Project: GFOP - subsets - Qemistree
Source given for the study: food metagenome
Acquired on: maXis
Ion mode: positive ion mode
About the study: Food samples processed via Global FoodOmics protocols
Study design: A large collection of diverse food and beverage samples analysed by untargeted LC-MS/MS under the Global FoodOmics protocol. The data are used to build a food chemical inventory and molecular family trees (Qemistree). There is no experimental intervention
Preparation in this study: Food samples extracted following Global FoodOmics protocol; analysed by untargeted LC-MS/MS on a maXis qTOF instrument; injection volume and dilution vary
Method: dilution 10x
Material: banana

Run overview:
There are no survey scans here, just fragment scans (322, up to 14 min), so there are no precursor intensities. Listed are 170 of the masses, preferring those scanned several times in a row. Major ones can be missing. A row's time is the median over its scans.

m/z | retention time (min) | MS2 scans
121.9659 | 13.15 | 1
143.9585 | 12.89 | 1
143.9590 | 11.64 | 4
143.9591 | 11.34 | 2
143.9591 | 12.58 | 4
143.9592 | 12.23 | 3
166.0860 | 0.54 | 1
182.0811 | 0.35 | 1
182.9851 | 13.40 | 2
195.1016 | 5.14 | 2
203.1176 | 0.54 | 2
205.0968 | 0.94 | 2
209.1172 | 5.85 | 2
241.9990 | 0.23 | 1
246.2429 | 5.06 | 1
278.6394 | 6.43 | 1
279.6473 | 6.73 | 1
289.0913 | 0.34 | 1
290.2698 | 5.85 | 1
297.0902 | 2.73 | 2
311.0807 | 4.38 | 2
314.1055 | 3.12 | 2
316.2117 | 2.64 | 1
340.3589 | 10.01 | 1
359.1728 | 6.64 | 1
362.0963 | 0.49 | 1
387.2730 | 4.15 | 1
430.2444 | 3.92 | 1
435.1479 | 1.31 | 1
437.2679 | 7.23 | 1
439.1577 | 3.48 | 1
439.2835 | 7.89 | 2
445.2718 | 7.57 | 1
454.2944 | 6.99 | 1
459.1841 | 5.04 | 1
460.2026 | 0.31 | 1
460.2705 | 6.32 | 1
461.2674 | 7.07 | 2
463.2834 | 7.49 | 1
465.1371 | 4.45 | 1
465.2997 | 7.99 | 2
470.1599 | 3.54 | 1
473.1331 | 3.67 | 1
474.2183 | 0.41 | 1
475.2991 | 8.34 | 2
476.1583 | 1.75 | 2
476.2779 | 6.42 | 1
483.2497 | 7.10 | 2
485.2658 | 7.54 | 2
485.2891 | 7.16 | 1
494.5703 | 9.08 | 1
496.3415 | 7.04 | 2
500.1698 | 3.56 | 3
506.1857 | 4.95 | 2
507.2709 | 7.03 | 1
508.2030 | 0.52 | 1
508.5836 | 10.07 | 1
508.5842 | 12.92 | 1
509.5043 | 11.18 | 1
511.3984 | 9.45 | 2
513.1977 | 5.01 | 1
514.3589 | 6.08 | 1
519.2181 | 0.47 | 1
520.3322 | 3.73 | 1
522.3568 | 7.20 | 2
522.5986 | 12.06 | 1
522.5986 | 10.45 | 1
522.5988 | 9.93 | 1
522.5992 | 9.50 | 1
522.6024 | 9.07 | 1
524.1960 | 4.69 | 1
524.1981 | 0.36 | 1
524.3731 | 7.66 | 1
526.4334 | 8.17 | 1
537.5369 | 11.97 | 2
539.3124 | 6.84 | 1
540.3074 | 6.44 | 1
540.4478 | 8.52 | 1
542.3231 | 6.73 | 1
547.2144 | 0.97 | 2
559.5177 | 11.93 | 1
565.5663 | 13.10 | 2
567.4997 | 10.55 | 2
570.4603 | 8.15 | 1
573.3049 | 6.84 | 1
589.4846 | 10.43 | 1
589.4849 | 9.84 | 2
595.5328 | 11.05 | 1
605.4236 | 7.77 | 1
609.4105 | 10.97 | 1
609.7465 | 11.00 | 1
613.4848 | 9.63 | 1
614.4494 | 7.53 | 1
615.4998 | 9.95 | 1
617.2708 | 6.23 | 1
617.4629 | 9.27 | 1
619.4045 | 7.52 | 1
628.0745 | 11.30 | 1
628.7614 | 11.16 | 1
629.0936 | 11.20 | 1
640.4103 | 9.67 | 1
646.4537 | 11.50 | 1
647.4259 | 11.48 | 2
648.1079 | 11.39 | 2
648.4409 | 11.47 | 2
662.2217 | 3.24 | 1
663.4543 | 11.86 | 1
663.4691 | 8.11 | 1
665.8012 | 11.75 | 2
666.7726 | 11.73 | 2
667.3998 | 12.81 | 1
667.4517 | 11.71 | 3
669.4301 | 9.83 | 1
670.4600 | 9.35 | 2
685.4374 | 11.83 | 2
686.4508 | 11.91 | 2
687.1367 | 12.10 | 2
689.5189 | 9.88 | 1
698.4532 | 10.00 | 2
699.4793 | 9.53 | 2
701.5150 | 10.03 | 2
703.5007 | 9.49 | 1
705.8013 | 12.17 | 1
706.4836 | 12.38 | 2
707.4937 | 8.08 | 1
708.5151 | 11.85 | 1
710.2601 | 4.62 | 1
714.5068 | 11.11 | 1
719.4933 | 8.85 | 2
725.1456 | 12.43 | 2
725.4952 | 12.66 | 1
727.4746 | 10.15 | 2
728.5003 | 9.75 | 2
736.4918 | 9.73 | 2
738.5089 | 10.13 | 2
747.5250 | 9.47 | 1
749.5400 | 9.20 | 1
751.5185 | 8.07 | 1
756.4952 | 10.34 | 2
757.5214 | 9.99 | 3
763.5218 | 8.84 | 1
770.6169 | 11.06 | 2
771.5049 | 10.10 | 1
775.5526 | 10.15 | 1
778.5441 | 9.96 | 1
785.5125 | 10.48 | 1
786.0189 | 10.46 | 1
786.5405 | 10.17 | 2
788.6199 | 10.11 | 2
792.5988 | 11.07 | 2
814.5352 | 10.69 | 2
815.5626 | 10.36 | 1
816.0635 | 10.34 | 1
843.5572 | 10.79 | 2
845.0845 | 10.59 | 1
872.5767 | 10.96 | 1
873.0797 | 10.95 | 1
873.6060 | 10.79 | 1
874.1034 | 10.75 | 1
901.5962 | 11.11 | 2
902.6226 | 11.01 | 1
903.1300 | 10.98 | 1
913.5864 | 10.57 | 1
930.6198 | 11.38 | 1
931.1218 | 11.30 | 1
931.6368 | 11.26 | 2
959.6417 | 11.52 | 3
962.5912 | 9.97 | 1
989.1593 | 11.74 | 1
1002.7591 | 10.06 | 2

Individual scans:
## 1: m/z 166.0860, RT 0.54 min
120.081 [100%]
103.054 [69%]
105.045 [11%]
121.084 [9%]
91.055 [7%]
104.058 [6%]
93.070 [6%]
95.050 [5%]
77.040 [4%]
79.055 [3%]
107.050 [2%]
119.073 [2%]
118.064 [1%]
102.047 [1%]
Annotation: [M+H]+ of Phenylalanine (C9H11NO2); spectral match. NC(Cc1ccccc1)C(=O)O.
Assigned peaks:
120.081: C8H10N+ phenylalanine immonium
118.064: C8H8N+ loss of CH4O2
103.054: C8H7+ loss of CH5NO2
95.050: C6H7O+ loss of C3H5NO
93.070: C7H9+ from *Cc1ccccc1
91.055: C7H7+ benzyl/tropylium
79.055: C6H7+ from *c1ccccc1

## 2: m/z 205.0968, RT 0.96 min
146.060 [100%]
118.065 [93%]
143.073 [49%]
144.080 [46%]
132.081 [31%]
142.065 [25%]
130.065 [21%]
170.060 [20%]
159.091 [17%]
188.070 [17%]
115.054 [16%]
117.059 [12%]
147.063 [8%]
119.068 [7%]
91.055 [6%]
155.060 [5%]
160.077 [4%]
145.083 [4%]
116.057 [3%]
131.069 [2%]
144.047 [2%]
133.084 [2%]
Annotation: Tryptophan, C11H12N2O2, [M+H]+, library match (level 2). SMILES NC(Cc1c[nH]c2ccccc12)C(=O)O A positional isomer or stereoisomer could give the same spectrum. Class: Organoheterocyclic compounds > Indoles and derivatives.
Assigned peaks:
188.070: C11H10NO2+ loss of NH3
170.060: C11H8NO+ loss of H2O + NH3
159.091: C10H11N2+ tryptophan immonium
146.060: C9H8NO+ loss of C2H5NO
144.080: C10H10N+ loss of CH3NO2
142.065: C10H8N+ loss of CH5NO2
132.081: C9H10N+ from *Cc1c[nH]c2ccccc12
130.065: C9H8N+ indolylmethyl (quinolinium)
118.065: C8H8N+ from *c1c[nH]c2ccccc12
115.054: C9H7+ loss of C2H6N2O2
91.055: C7H7+

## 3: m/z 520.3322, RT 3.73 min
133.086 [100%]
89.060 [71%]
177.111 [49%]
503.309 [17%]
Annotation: C22H46O12, seen as [M+NH4]+; assigned to undecaethylene glycol, OCCOCCOCCOCCOCCOCCOCCOCCOCCOCCOCCO. Confidence 0.95. Likely class: Organooxygen compounds.
Ranked candidates for C22H46O12 [M+NH4]+:
undecaethylene glycol, OCCOCCOCCOCCOCCOCCOCCOCCOCCOCCOCCO, p=95%
not listed, p=5%
Assigned peaks:
503.309: C22H47O12+ loss of NH3
177.111: C8H17O4+ from *CCOCCOCCOCCO
133.086: C6H13O3+ from *CCOCCOCCO
89.060: C4H9O2+ from *CCOCCO

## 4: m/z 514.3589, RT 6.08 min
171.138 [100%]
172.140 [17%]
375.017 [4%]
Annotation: [M+NH4]+ of C24H48O10; best candidate, uncertain: CCCCCCCC(=O)OCCOCCOCCOCCOCCOCCOCCOCCO. A better scan would help confirm this. Confidence 0.64.
Ranked candidates for C24H48O10 [M+NH4]+:
CCCCCCCC(=O)OCCOCCOCCOCCOCCOCCOCCOCCO, p=64%
not listed, p=36%
Assigned peaks:
171.138: C10H19O2+

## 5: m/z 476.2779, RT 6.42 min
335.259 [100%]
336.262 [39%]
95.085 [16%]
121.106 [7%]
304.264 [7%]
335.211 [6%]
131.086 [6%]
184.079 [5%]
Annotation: LPE 18:3, C23H42NO7P, [M+H]+; lysophosphatidylethanolamine by its class-specific fragments.
Assigned peaks:
335.259: C21H35O3+
304.264: C20H34NO+
131.086: C10H11+
95.085: C7H11+

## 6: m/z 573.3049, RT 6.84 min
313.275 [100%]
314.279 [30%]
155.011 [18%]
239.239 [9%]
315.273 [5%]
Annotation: Probably LPI 16:0, C25H49O12P, as [M+H]+. Confidence 0.89.
Assigned peaks:
313.275: C19H37O3+
239.239: C16H31O+
155.011: C3H8O5P+

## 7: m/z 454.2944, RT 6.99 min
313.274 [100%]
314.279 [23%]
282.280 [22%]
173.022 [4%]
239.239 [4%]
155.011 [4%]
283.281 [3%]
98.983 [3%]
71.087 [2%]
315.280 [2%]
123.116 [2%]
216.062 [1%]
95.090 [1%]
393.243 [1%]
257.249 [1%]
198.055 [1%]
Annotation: LPE 16:0, C21H44NO7P, [M+H]+; lysophosphatidylethanolamine by its class-specific fragments.
Assigned peaks:
313.274: C19H37O3+
282.280: C18H36NO+

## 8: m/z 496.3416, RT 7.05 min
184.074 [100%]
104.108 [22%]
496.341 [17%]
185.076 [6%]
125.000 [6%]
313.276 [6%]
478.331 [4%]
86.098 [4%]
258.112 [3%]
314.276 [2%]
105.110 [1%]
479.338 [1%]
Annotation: Level 3: LPC 16:0 | C24H50NO7P | [M+H]+.
Assigned peaks:
496.341: precursor
478.331: C24H49NO6P+ loss of H2O
313.276: C19H37O3+
184.074: C5H15NO4P+
125.000: C2H6O4P+
104.108: C5H14NO+

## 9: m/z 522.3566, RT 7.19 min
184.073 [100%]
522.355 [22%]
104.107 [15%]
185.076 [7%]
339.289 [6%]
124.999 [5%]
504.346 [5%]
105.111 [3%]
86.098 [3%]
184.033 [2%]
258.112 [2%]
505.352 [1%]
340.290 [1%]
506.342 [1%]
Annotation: Level 3: LPC 18:1 | C26H52NO7P | [M+H]+.
Assigned peaks:
522.355: precursor
504.346: C26H51NO6P+ loss of H2O
339.289: C21H39O3+
184.073: C5H15NO4P+
124.999: C2H6O4P+
104.107: C5H14NO+

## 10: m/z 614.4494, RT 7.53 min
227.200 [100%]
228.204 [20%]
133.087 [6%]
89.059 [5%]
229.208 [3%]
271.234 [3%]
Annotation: Likely CCCCCCCCCCCC(=O)OCCOCCOCCOCCOCCOCCOCCOCCOCCO or a close isomer (C30H60O11, [M+NH4]+). Confidence 0.71. Likely class: Fatty Acyls.
Assigned peaks:
227.200: C14H27O2+
133.087: C6H13O3+
89.059: C4H9O2+

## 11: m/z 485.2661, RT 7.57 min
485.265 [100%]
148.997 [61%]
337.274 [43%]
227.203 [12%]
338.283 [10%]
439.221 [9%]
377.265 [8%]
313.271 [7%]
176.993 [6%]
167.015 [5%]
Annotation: [M+Na]+ of C23H43O7P; a weak lead is CCCCCC=CCC=CCCCCCCCC(=O)OCC(O)COP(=O)(O)OCC or something close to it. Confidence 0.53. Likely class: Glycerophospholipids.
Assigned peaks:
485.265: precursor
439.221: C21H37NaO6P+ loss of C2H6O
313.271: C19H37O3+
227.203: C14H27O2+
148.997: C2H7NaO4P+

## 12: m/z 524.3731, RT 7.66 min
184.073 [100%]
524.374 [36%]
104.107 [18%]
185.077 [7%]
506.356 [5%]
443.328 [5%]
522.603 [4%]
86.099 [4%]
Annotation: LPC 18:0, C26H54NO7P, [M+H]+; lysophosphatidylcholine by its class-specific fragments.
Assigned peaks:
524.374: precursor
443.328: C25H48O4P+
184.073: C5H15NO4P+
104.107: C5H14NO+

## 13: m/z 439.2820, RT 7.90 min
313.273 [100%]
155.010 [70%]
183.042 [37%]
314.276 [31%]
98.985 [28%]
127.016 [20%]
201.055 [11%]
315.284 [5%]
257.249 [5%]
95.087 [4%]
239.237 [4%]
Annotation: [M+H]+ of C21H43O7P; a weak lead is CCCCCCCCCCCCCCCC(=O)OCC(O)COP(=O)(O)OCC or something close to it. Confidence 0.69. Likely class: Glycerophospholipids.
Assigned peaks:
313.273: C19H37O3+
257.249: C16H33O2+
239.237: C16H31O+
183.042: C5H12O5P+
155.010: C3H8O5P+
127.016: C2H8O4P+
98.985: H4O4P+
95.087: C7H11+

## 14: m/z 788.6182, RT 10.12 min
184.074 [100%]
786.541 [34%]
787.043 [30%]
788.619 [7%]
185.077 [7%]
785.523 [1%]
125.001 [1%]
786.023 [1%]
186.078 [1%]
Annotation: Level 3: PC 36:1 | C44H86NO8P | [M+H]+.
Assigned peaks:
788.619: precursor
184.074: C5H15NO4P+

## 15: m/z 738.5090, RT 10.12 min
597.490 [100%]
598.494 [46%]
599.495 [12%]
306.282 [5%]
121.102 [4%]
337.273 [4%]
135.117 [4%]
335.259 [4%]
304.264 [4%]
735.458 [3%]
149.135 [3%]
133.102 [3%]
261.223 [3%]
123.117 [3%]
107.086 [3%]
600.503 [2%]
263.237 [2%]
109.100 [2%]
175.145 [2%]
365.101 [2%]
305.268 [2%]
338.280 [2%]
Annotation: phosphatidylethanolamine; PE 36:5; C41H72NO8P; [M+H]+.
Assigned peaks:
597.490: C39H65O4+
337.273: C21H37O3+
335.259: C21H35O3+
306.282: C20H36NO+
135.117: C10H15+
121.102: C9H13+

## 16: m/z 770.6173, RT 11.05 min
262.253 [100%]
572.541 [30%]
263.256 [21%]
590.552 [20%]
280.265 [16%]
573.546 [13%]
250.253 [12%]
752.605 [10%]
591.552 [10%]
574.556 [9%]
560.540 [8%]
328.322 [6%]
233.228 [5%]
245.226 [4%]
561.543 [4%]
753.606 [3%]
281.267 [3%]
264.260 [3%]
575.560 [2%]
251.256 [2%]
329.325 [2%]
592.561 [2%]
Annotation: [M+H]+ of HexCer 38:2;O3, C44H83NO9. Confidence 0.99.
Assigned peaks:
752.605: C44H82NO8+ loss of H2O
590.552: C38H72NO3+
574.556: C38H72NO2+
572.541: C38H70NO2+
560.540: C37H70NO2+
328.322: C20H42NO2+
280.265: C18H34NO+
262.253: C18H32N+
250.253: C17H32N+
245.226: C18H29+
233.228: C17H29+

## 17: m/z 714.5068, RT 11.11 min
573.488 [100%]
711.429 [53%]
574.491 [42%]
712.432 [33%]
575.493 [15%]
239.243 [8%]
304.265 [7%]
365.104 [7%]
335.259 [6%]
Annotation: Fragments are those of a phosphatidylethanolamine. Mass fits PE 34:3, C39H72NO8P, as [M+H]+.
Assigned peaks:
573.488: C37H65O4+
335.259: C21H35O3+
304.265: C20H34NO+

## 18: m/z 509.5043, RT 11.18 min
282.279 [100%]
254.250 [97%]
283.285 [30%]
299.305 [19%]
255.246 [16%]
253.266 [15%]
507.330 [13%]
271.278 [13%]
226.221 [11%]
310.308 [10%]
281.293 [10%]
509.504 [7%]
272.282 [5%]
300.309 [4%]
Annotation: [M+H]+ of C32H64N2O2; a weak lead is N-[2-(tetradecanoylamino)ethyl]hexadecanamide, CCCCCCCCCCCCCCCC(=O)NCCNC(=O)CCCCCCCCCCCCC or something close to it. Confidence 0.50. Likely class: Fatty Acyls.
Assigned peaks:
509.504: precursor
310.308: C20H40NO+
299.305: C18H39N2O+
282.279: C18H36NO+
281.293: C18H37N2+
255.246: C15H31N2O+
254.250: C16H32NO+
253.266: C16H33N2+

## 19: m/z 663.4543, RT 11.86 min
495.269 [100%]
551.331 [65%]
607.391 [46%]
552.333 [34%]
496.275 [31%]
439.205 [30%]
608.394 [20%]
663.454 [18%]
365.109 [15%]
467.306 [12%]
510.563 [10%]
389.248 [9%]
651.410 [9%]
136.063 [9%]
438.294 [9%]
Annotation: Tentative: Tris(2,4-di-tert-butylphenyl)phosphate (C42H63O4P, [M+H]+), CC(C)(C)c1ccc(OP(=O)(Oc2ccc(C(C)(C)C)cc2C(C)(C)C)Oc2ccc(C(C)(C)C)cc2C(C)(C)C)c(C(C)(C)C)c1, or a close isomer. Class: Organic acids and derivatives > Organic phosphoric acids and derivatives.
Assigned peaks:
663.454: precursor
607.391: C38H56O4P+ loss of C4H8
551.331: C34H48O4P+
495.269: C30H40O4P+
439.205: C26H32O4P+

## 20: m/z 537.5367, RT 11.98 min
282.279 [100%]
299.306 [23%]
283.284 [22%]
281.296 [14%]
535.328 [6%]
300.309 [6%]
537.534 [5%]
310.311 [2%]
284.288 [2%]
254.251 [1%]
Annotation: [M+H]+ of C34H68N2O2; a weak lead is N-[2-(hexadecanoylamino)ethyl]hexadecanamide, CCCCCCCCCCCCCCCC(=O)NCCNC(=O)CCCCCCCCCCCCCCC or something close to it. Confidence 0.68. Likely class: Fatty Acyls.
Assigned peaks:
537.534: precursor
299.306: C18H39N2O+
282.279: C18H36NO+
281.296: C18H37N2+

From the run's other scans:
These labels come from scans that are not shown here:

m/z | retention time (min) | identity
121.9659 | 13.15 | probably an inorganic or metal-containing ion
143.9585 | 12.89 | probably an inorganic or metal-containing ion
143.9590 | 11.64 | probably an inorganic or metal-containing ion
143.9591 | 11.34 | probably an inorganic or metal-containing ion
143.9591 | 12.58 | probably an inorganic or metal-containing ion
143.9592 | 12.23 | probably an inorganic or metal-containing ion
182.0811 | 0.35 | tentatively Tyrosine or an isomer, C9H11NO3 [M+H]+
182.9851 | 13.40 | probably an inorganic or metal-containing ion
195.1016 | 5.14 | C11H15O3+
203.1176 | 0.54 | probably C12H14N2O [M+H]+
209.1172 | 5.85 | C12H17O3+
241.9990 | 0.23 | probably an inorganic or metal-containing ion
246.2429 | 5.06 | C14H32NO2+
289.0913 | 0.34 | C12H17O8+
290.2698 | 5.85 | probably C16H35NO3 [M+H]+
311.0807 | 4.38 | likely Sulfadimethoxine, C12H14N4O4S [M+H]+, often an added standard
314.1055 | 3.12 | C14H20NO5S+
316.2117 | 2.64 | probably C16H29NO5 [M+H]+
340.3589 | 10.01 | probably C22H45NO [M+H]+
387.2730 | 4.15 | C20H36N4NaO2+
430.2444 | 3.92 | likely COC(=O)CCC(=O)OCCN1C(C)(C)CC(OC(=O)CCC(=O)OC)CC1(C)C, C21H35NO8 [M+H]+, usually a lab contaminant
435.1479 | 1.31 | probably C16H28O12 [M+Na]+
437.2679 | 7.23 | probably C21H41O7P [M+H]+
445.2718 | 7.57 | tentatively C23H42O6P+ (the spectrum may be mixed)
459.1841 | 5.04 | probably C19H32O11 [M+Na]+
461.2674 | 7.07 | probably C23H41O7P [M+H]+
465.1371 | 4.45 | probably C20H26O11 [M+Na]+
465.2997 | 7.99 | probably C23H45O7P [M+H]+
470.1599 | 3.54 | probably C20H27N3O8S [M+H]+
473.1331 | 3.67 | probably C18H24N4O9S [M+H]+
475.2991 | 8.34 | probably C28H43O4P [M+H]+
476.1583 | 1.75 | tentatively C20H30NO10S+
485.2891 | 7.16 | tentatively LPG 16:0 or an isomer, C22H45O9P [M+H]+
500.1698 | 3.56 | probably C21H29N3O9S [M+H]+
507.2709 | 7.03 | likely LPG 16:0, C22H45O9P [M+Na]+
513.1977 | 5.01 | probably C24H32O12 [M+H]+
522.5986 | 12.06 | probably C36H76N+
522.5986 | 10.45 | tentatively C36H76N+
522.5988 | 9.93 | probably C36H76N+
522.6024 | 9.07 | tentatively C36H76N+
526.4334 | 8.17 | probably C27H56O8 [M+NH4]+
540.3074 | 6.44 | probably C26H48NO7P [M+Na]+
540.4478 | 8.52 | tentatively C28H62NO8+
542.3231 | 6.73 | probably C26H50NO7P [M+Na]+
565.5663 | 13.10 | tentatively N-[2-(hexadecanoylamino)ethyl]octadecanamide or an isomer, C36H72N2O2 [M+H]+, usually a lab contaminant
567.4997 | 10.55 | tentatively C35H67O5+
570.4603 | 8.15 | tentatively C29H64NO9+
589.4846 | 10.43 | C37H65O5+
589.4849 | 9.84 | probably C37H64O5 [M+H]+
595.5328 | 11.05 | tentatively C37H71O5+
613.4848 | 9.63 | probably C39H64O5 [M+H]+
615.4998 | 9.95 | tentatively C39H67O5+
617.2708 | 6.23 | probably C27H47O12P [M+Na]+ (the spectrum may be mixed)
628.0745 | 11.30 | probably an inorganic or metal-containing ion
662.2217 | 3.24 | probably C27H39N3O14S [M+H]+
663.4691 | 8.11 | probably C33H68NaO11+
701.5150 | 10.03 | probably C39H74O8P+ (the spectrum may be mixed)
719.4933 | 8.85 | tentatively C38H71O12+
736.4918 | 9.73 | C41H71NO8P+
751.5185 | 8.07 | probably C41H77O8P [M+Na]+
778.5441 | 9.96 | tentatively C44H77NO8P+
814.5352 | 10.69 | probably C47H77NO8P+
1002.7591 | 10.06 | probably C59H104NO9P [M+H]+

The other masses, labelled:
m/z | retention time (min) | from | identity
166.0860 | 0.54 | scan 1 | putatively Phenylalanine, C9H11NO2 [M+H]+
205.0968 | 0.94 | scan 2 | putatively Tryptophan, C11H12N2O2 [M+H]+
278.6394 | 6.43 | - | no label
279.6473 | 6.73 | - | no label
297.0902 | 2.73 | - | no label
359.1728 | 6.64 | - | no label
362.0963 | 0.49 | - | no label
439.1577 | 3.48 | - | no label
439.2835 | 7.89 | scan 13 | tentatively CCCCCCCCCCCCCCCC(=O)OCC(O)COP(=O)(O)OCC or an isomer, C21H43O7P [M+H]+
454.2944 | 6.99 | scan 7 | LPE 16:0, C21H44NO7P [M+H]+
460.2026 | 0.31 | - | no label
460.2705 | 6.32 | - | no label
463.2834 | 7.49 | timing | probably [M+H]+ of the molecule that gives 485.2658 (tentatively CCCCCC=CCC=CCCCCCCCC(=O)OCC(O)COP(=O)(O)OCC or an isomer)
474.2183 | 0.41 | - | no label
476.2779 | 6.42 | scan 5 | LPE 18:3, C23H42NO7P [M+H]+
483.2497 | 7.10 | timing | probably [M+Na]+ of the molecule that gives 461.2674 (C23H41O7P)
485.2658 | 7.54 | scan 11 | tentatively CCCCCC=CCC=CCCCCCCCC(=O)OCC(O)COP(=O)(O)OCC or an isomer, C23H43O7P [M+Na]+
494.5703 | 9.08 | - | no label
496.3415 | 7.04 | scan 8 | LPC 16:0, C24H50NO7P [M+H]+
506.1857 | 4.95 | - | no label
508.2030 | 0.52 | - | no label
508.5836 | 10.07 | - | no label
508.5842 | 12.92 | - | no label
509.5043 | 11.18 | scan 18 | tentatively N-[2-(tetradecanoylamino)ethyl]hexadecanamide or an isomer, C32H64N2O2 [M+H]+, usually a lab contaminant
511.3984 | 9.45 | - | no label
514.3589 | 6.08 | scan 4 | tentatively CCCCCCCC(=O)OCCOCCOCCOCCOCCOCCOCCOCCO, C24H48O10 [M+NH4]+, usually a lab contaminant
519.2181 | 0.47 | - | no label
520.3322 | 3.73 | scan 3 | undecaethylene glycol, C22H46O12 [M+NH4]+, usually a lab contaminant
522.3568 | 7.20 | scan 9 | LPC 18:1, C26H52NO7P [M+H]+
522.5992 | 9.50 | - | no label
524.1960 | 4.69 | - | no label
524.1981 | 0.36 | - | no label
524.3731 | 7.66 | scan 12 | LPC 18:0, C26H54NO7P [M+H]+
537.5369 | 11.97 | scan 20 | tentatively N-[2-(hexadecanoylamino)ethyl]hexadecanamide or an isomer, C34H68N2O2 [M+H]+, usually a lab contaminant
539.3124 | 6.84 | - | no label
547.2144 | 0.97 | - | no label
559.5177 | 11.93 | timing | probably [M+Na]+ of the molecule that gives 537.5369 (tentatively N-[2-(hexadecanoylamino)ethyl]hexadecanamide or an isomer), usually a lab contaminant
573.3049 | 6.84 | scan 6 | likely LPI 16:0, C25H49O12P [M+H]+
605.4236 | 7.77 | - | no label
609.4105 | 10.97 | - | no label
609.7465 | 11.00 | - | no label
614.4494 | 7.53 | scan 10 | likely CCCCCCCCCCCC(=O)OCCOCCOCCOCCOCCOCCOCCOCCOCCO or an isomer, C30H60O11 [M+NH4]+, usually a lab contaminant
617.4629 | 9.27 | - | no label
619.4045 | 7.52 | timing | probably [M+Na]+ of the molecule that gives 614.4494 (likely CCCCCCCCCCCC(=O)OCCOCCOCCOCCOCCOCCOCCOCCOCCO or an isomer), usually a lab contaminant
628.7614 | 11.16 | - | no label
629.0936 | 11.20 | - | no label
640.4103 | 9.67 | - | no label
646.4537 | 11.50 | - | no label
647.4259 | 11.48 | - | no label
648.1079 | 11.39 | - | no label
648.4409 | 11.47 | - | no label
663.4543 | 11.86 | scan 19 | tentatively Tris(2,4-di-tert-butylphenyl)phosphate or an isomer, C42H63O4P [M+H]+, usually a lab contaminant
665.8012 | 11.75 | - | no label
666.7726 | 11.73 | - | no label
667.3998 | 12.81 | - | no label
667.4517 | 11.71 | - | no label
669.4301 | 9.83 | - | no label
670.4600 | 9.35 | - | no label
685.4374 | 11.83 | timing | probably [M+Na]+ of the molecule that gives 663.4543 (tentatively Tris(2,4-di-tert-butylphenyl)phosphate or an isomer), usually a lab contaminant
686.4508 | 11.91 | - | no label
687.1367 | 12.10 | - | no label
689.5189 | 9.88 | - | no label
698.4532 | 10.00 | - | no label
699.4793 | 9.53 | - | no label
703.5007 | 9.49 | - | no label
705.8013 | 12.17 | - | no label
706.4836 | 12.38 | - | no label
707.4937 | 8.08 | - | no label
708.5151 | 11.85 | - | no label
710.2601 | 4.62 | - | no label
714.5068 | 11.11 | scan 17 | PE 34:3, C39H72NO8P [M+H]+
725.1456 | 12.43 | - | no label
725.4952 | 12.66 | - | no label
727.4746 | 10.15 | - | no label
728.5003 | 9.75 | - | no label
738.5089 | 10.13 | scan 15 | PE 36:5, C41H72NO8P [M+H]+
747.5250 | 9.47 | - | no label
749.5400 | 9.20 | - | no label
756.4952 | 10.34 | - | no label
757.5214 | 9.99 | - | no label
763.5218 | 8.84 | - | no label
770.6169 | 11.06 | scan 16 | HexCer 38:2;O3, C44H83NO9 [M+H]+
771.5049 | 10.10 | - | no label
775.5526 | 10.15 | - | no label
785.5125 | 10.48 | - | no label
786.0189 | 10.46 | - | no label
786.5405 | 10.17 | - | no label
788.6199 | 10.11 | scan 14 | PC 36:1, C44H86NO8P [M+H]+
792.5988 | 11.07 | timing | probably [M+Na]+ of the molecule that gives 770.6169 (HexCer 38:2;O3)
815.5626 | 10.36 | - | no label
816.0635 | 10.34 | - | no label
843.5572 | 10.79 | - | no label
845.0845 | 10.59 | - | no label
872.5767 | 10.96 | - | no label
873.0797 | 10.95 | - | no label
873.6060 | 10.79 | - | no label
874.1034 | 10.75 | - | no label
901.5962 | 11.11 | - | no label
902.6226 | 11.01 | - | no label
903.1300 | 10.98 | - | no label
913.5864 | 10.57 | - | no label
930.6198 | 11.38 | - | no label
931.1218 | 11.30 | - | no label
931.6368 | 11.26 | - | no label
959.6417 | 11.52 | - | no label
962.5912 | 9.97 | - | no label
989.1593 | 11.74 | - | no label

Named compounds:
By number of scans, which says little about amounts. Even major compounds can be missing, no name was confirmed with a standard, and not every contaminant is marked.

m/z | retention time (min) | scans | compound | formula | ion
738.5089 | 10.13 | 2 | PE 36:5 | C41H72NO8P | [M+H]+
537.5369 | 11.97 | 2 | tentatively N-[2-(hexadecanoylamino)ethyl]hexadecanamide or an isomer, usually a lab contaminant | C34H68N2O2 | [M+H]+
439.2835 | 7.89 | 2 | tentatively CCCCCCCCCCCCCCCC(=O)OCC(O)COP(=O)(O)OCC or an isomer | C21H43O7P | [M+H]+
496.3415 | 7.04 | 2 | LPC 16:0 | C24H50NO7P | [M+H]+
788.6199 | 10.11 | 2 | PC 36:1 | C44H86NO8P | [M+H]+
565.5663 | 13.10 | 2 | tentatively N-[2-(hexadecanoylamino)ethyl]octadecanamide or an isomer, usually a lab contaminant | C36H72N2O2 | [M+H]+
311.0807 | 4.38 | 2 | likely Sulfadimethoxine, often an added standard | C12H14N4O4S | [M+H]+
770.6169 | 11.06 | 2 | HexCer 38:2;O3 | C44H83NO9 | [M+H]+
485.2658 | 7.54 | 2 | tentatively CCCCCC=CCC=CCCCCCCCC(=O)OCC(O)COP(=O)(O)OCC or an isomer | C23H43O7P | [M+Na]+
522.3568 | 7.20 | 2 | LPC 18:1 | C26H52NO7P | [M+H]+
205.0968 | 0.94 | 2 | putatively Tryptophan | C11H12N2O2 | [M+H]+
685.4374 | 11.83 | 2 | tentatively Tris(2,4-di-tert-butylphenyl)phosphate or an isomer, usually a lab contaminant | C42H63O4P | probably [M+Na]+
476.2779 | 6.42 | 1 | LPE 18:3 | C23H42NO7P | [M+H]+
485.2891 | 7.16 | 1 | tentatively LPG 16:0 or an isomer | C22H45O9P | [M+H]+
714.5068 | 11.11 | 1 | PE 34:3 | C39H72NO8P | [M+H]+
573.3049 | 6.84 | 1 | likely LPI 16:0 | C25H49O12P | [M+H]+
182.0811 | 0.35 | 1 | tentatively Tyrosine or an isomer | C9H11NO3 | [M+H]+
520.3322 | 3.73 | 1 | undecaethylene glycol, usually a lab contaminant | C22H46O12 | [M+NH4]+
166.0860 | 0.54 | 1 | putatively Phenylalanine | C9H11NO2 | [M+H]+
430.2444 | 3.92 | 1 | likely COC(=O)CCC(=O)OCCN1C(C)(C)CC(OC(=O)CCC(=O)OC)CC1(C)C, usually a lab contaminant | C21H35NO8 | [M+H]+
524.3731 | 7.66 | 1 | LPC 18:0 | C26H54NO7P | [M+H]+
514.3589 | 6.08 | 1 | tentatively CCCCCCCC(=O)OCCOCCOCCOCCOCCOCCOCCOCCO, usually a lab contaminant | C24H48O10 | [M+NH4]+
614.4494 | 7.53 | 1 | likely CCCCCCCCCCCC(=O)OCCOCCOCCOCCOCCOCCOCCOCCOCCO or an isomer, usually a lab contaminant | C30H60O11 | [M+NH4]+
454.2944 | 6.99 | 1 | LPE 16:0 | C21H44NO7P | [M+H]+
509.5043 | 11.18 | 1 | tentatively N-[2-(tetradecanoylamino)ethyl]hexadecanamide or an isomer, usually a lab contaminant | C32H64N2O2 | [M+H]+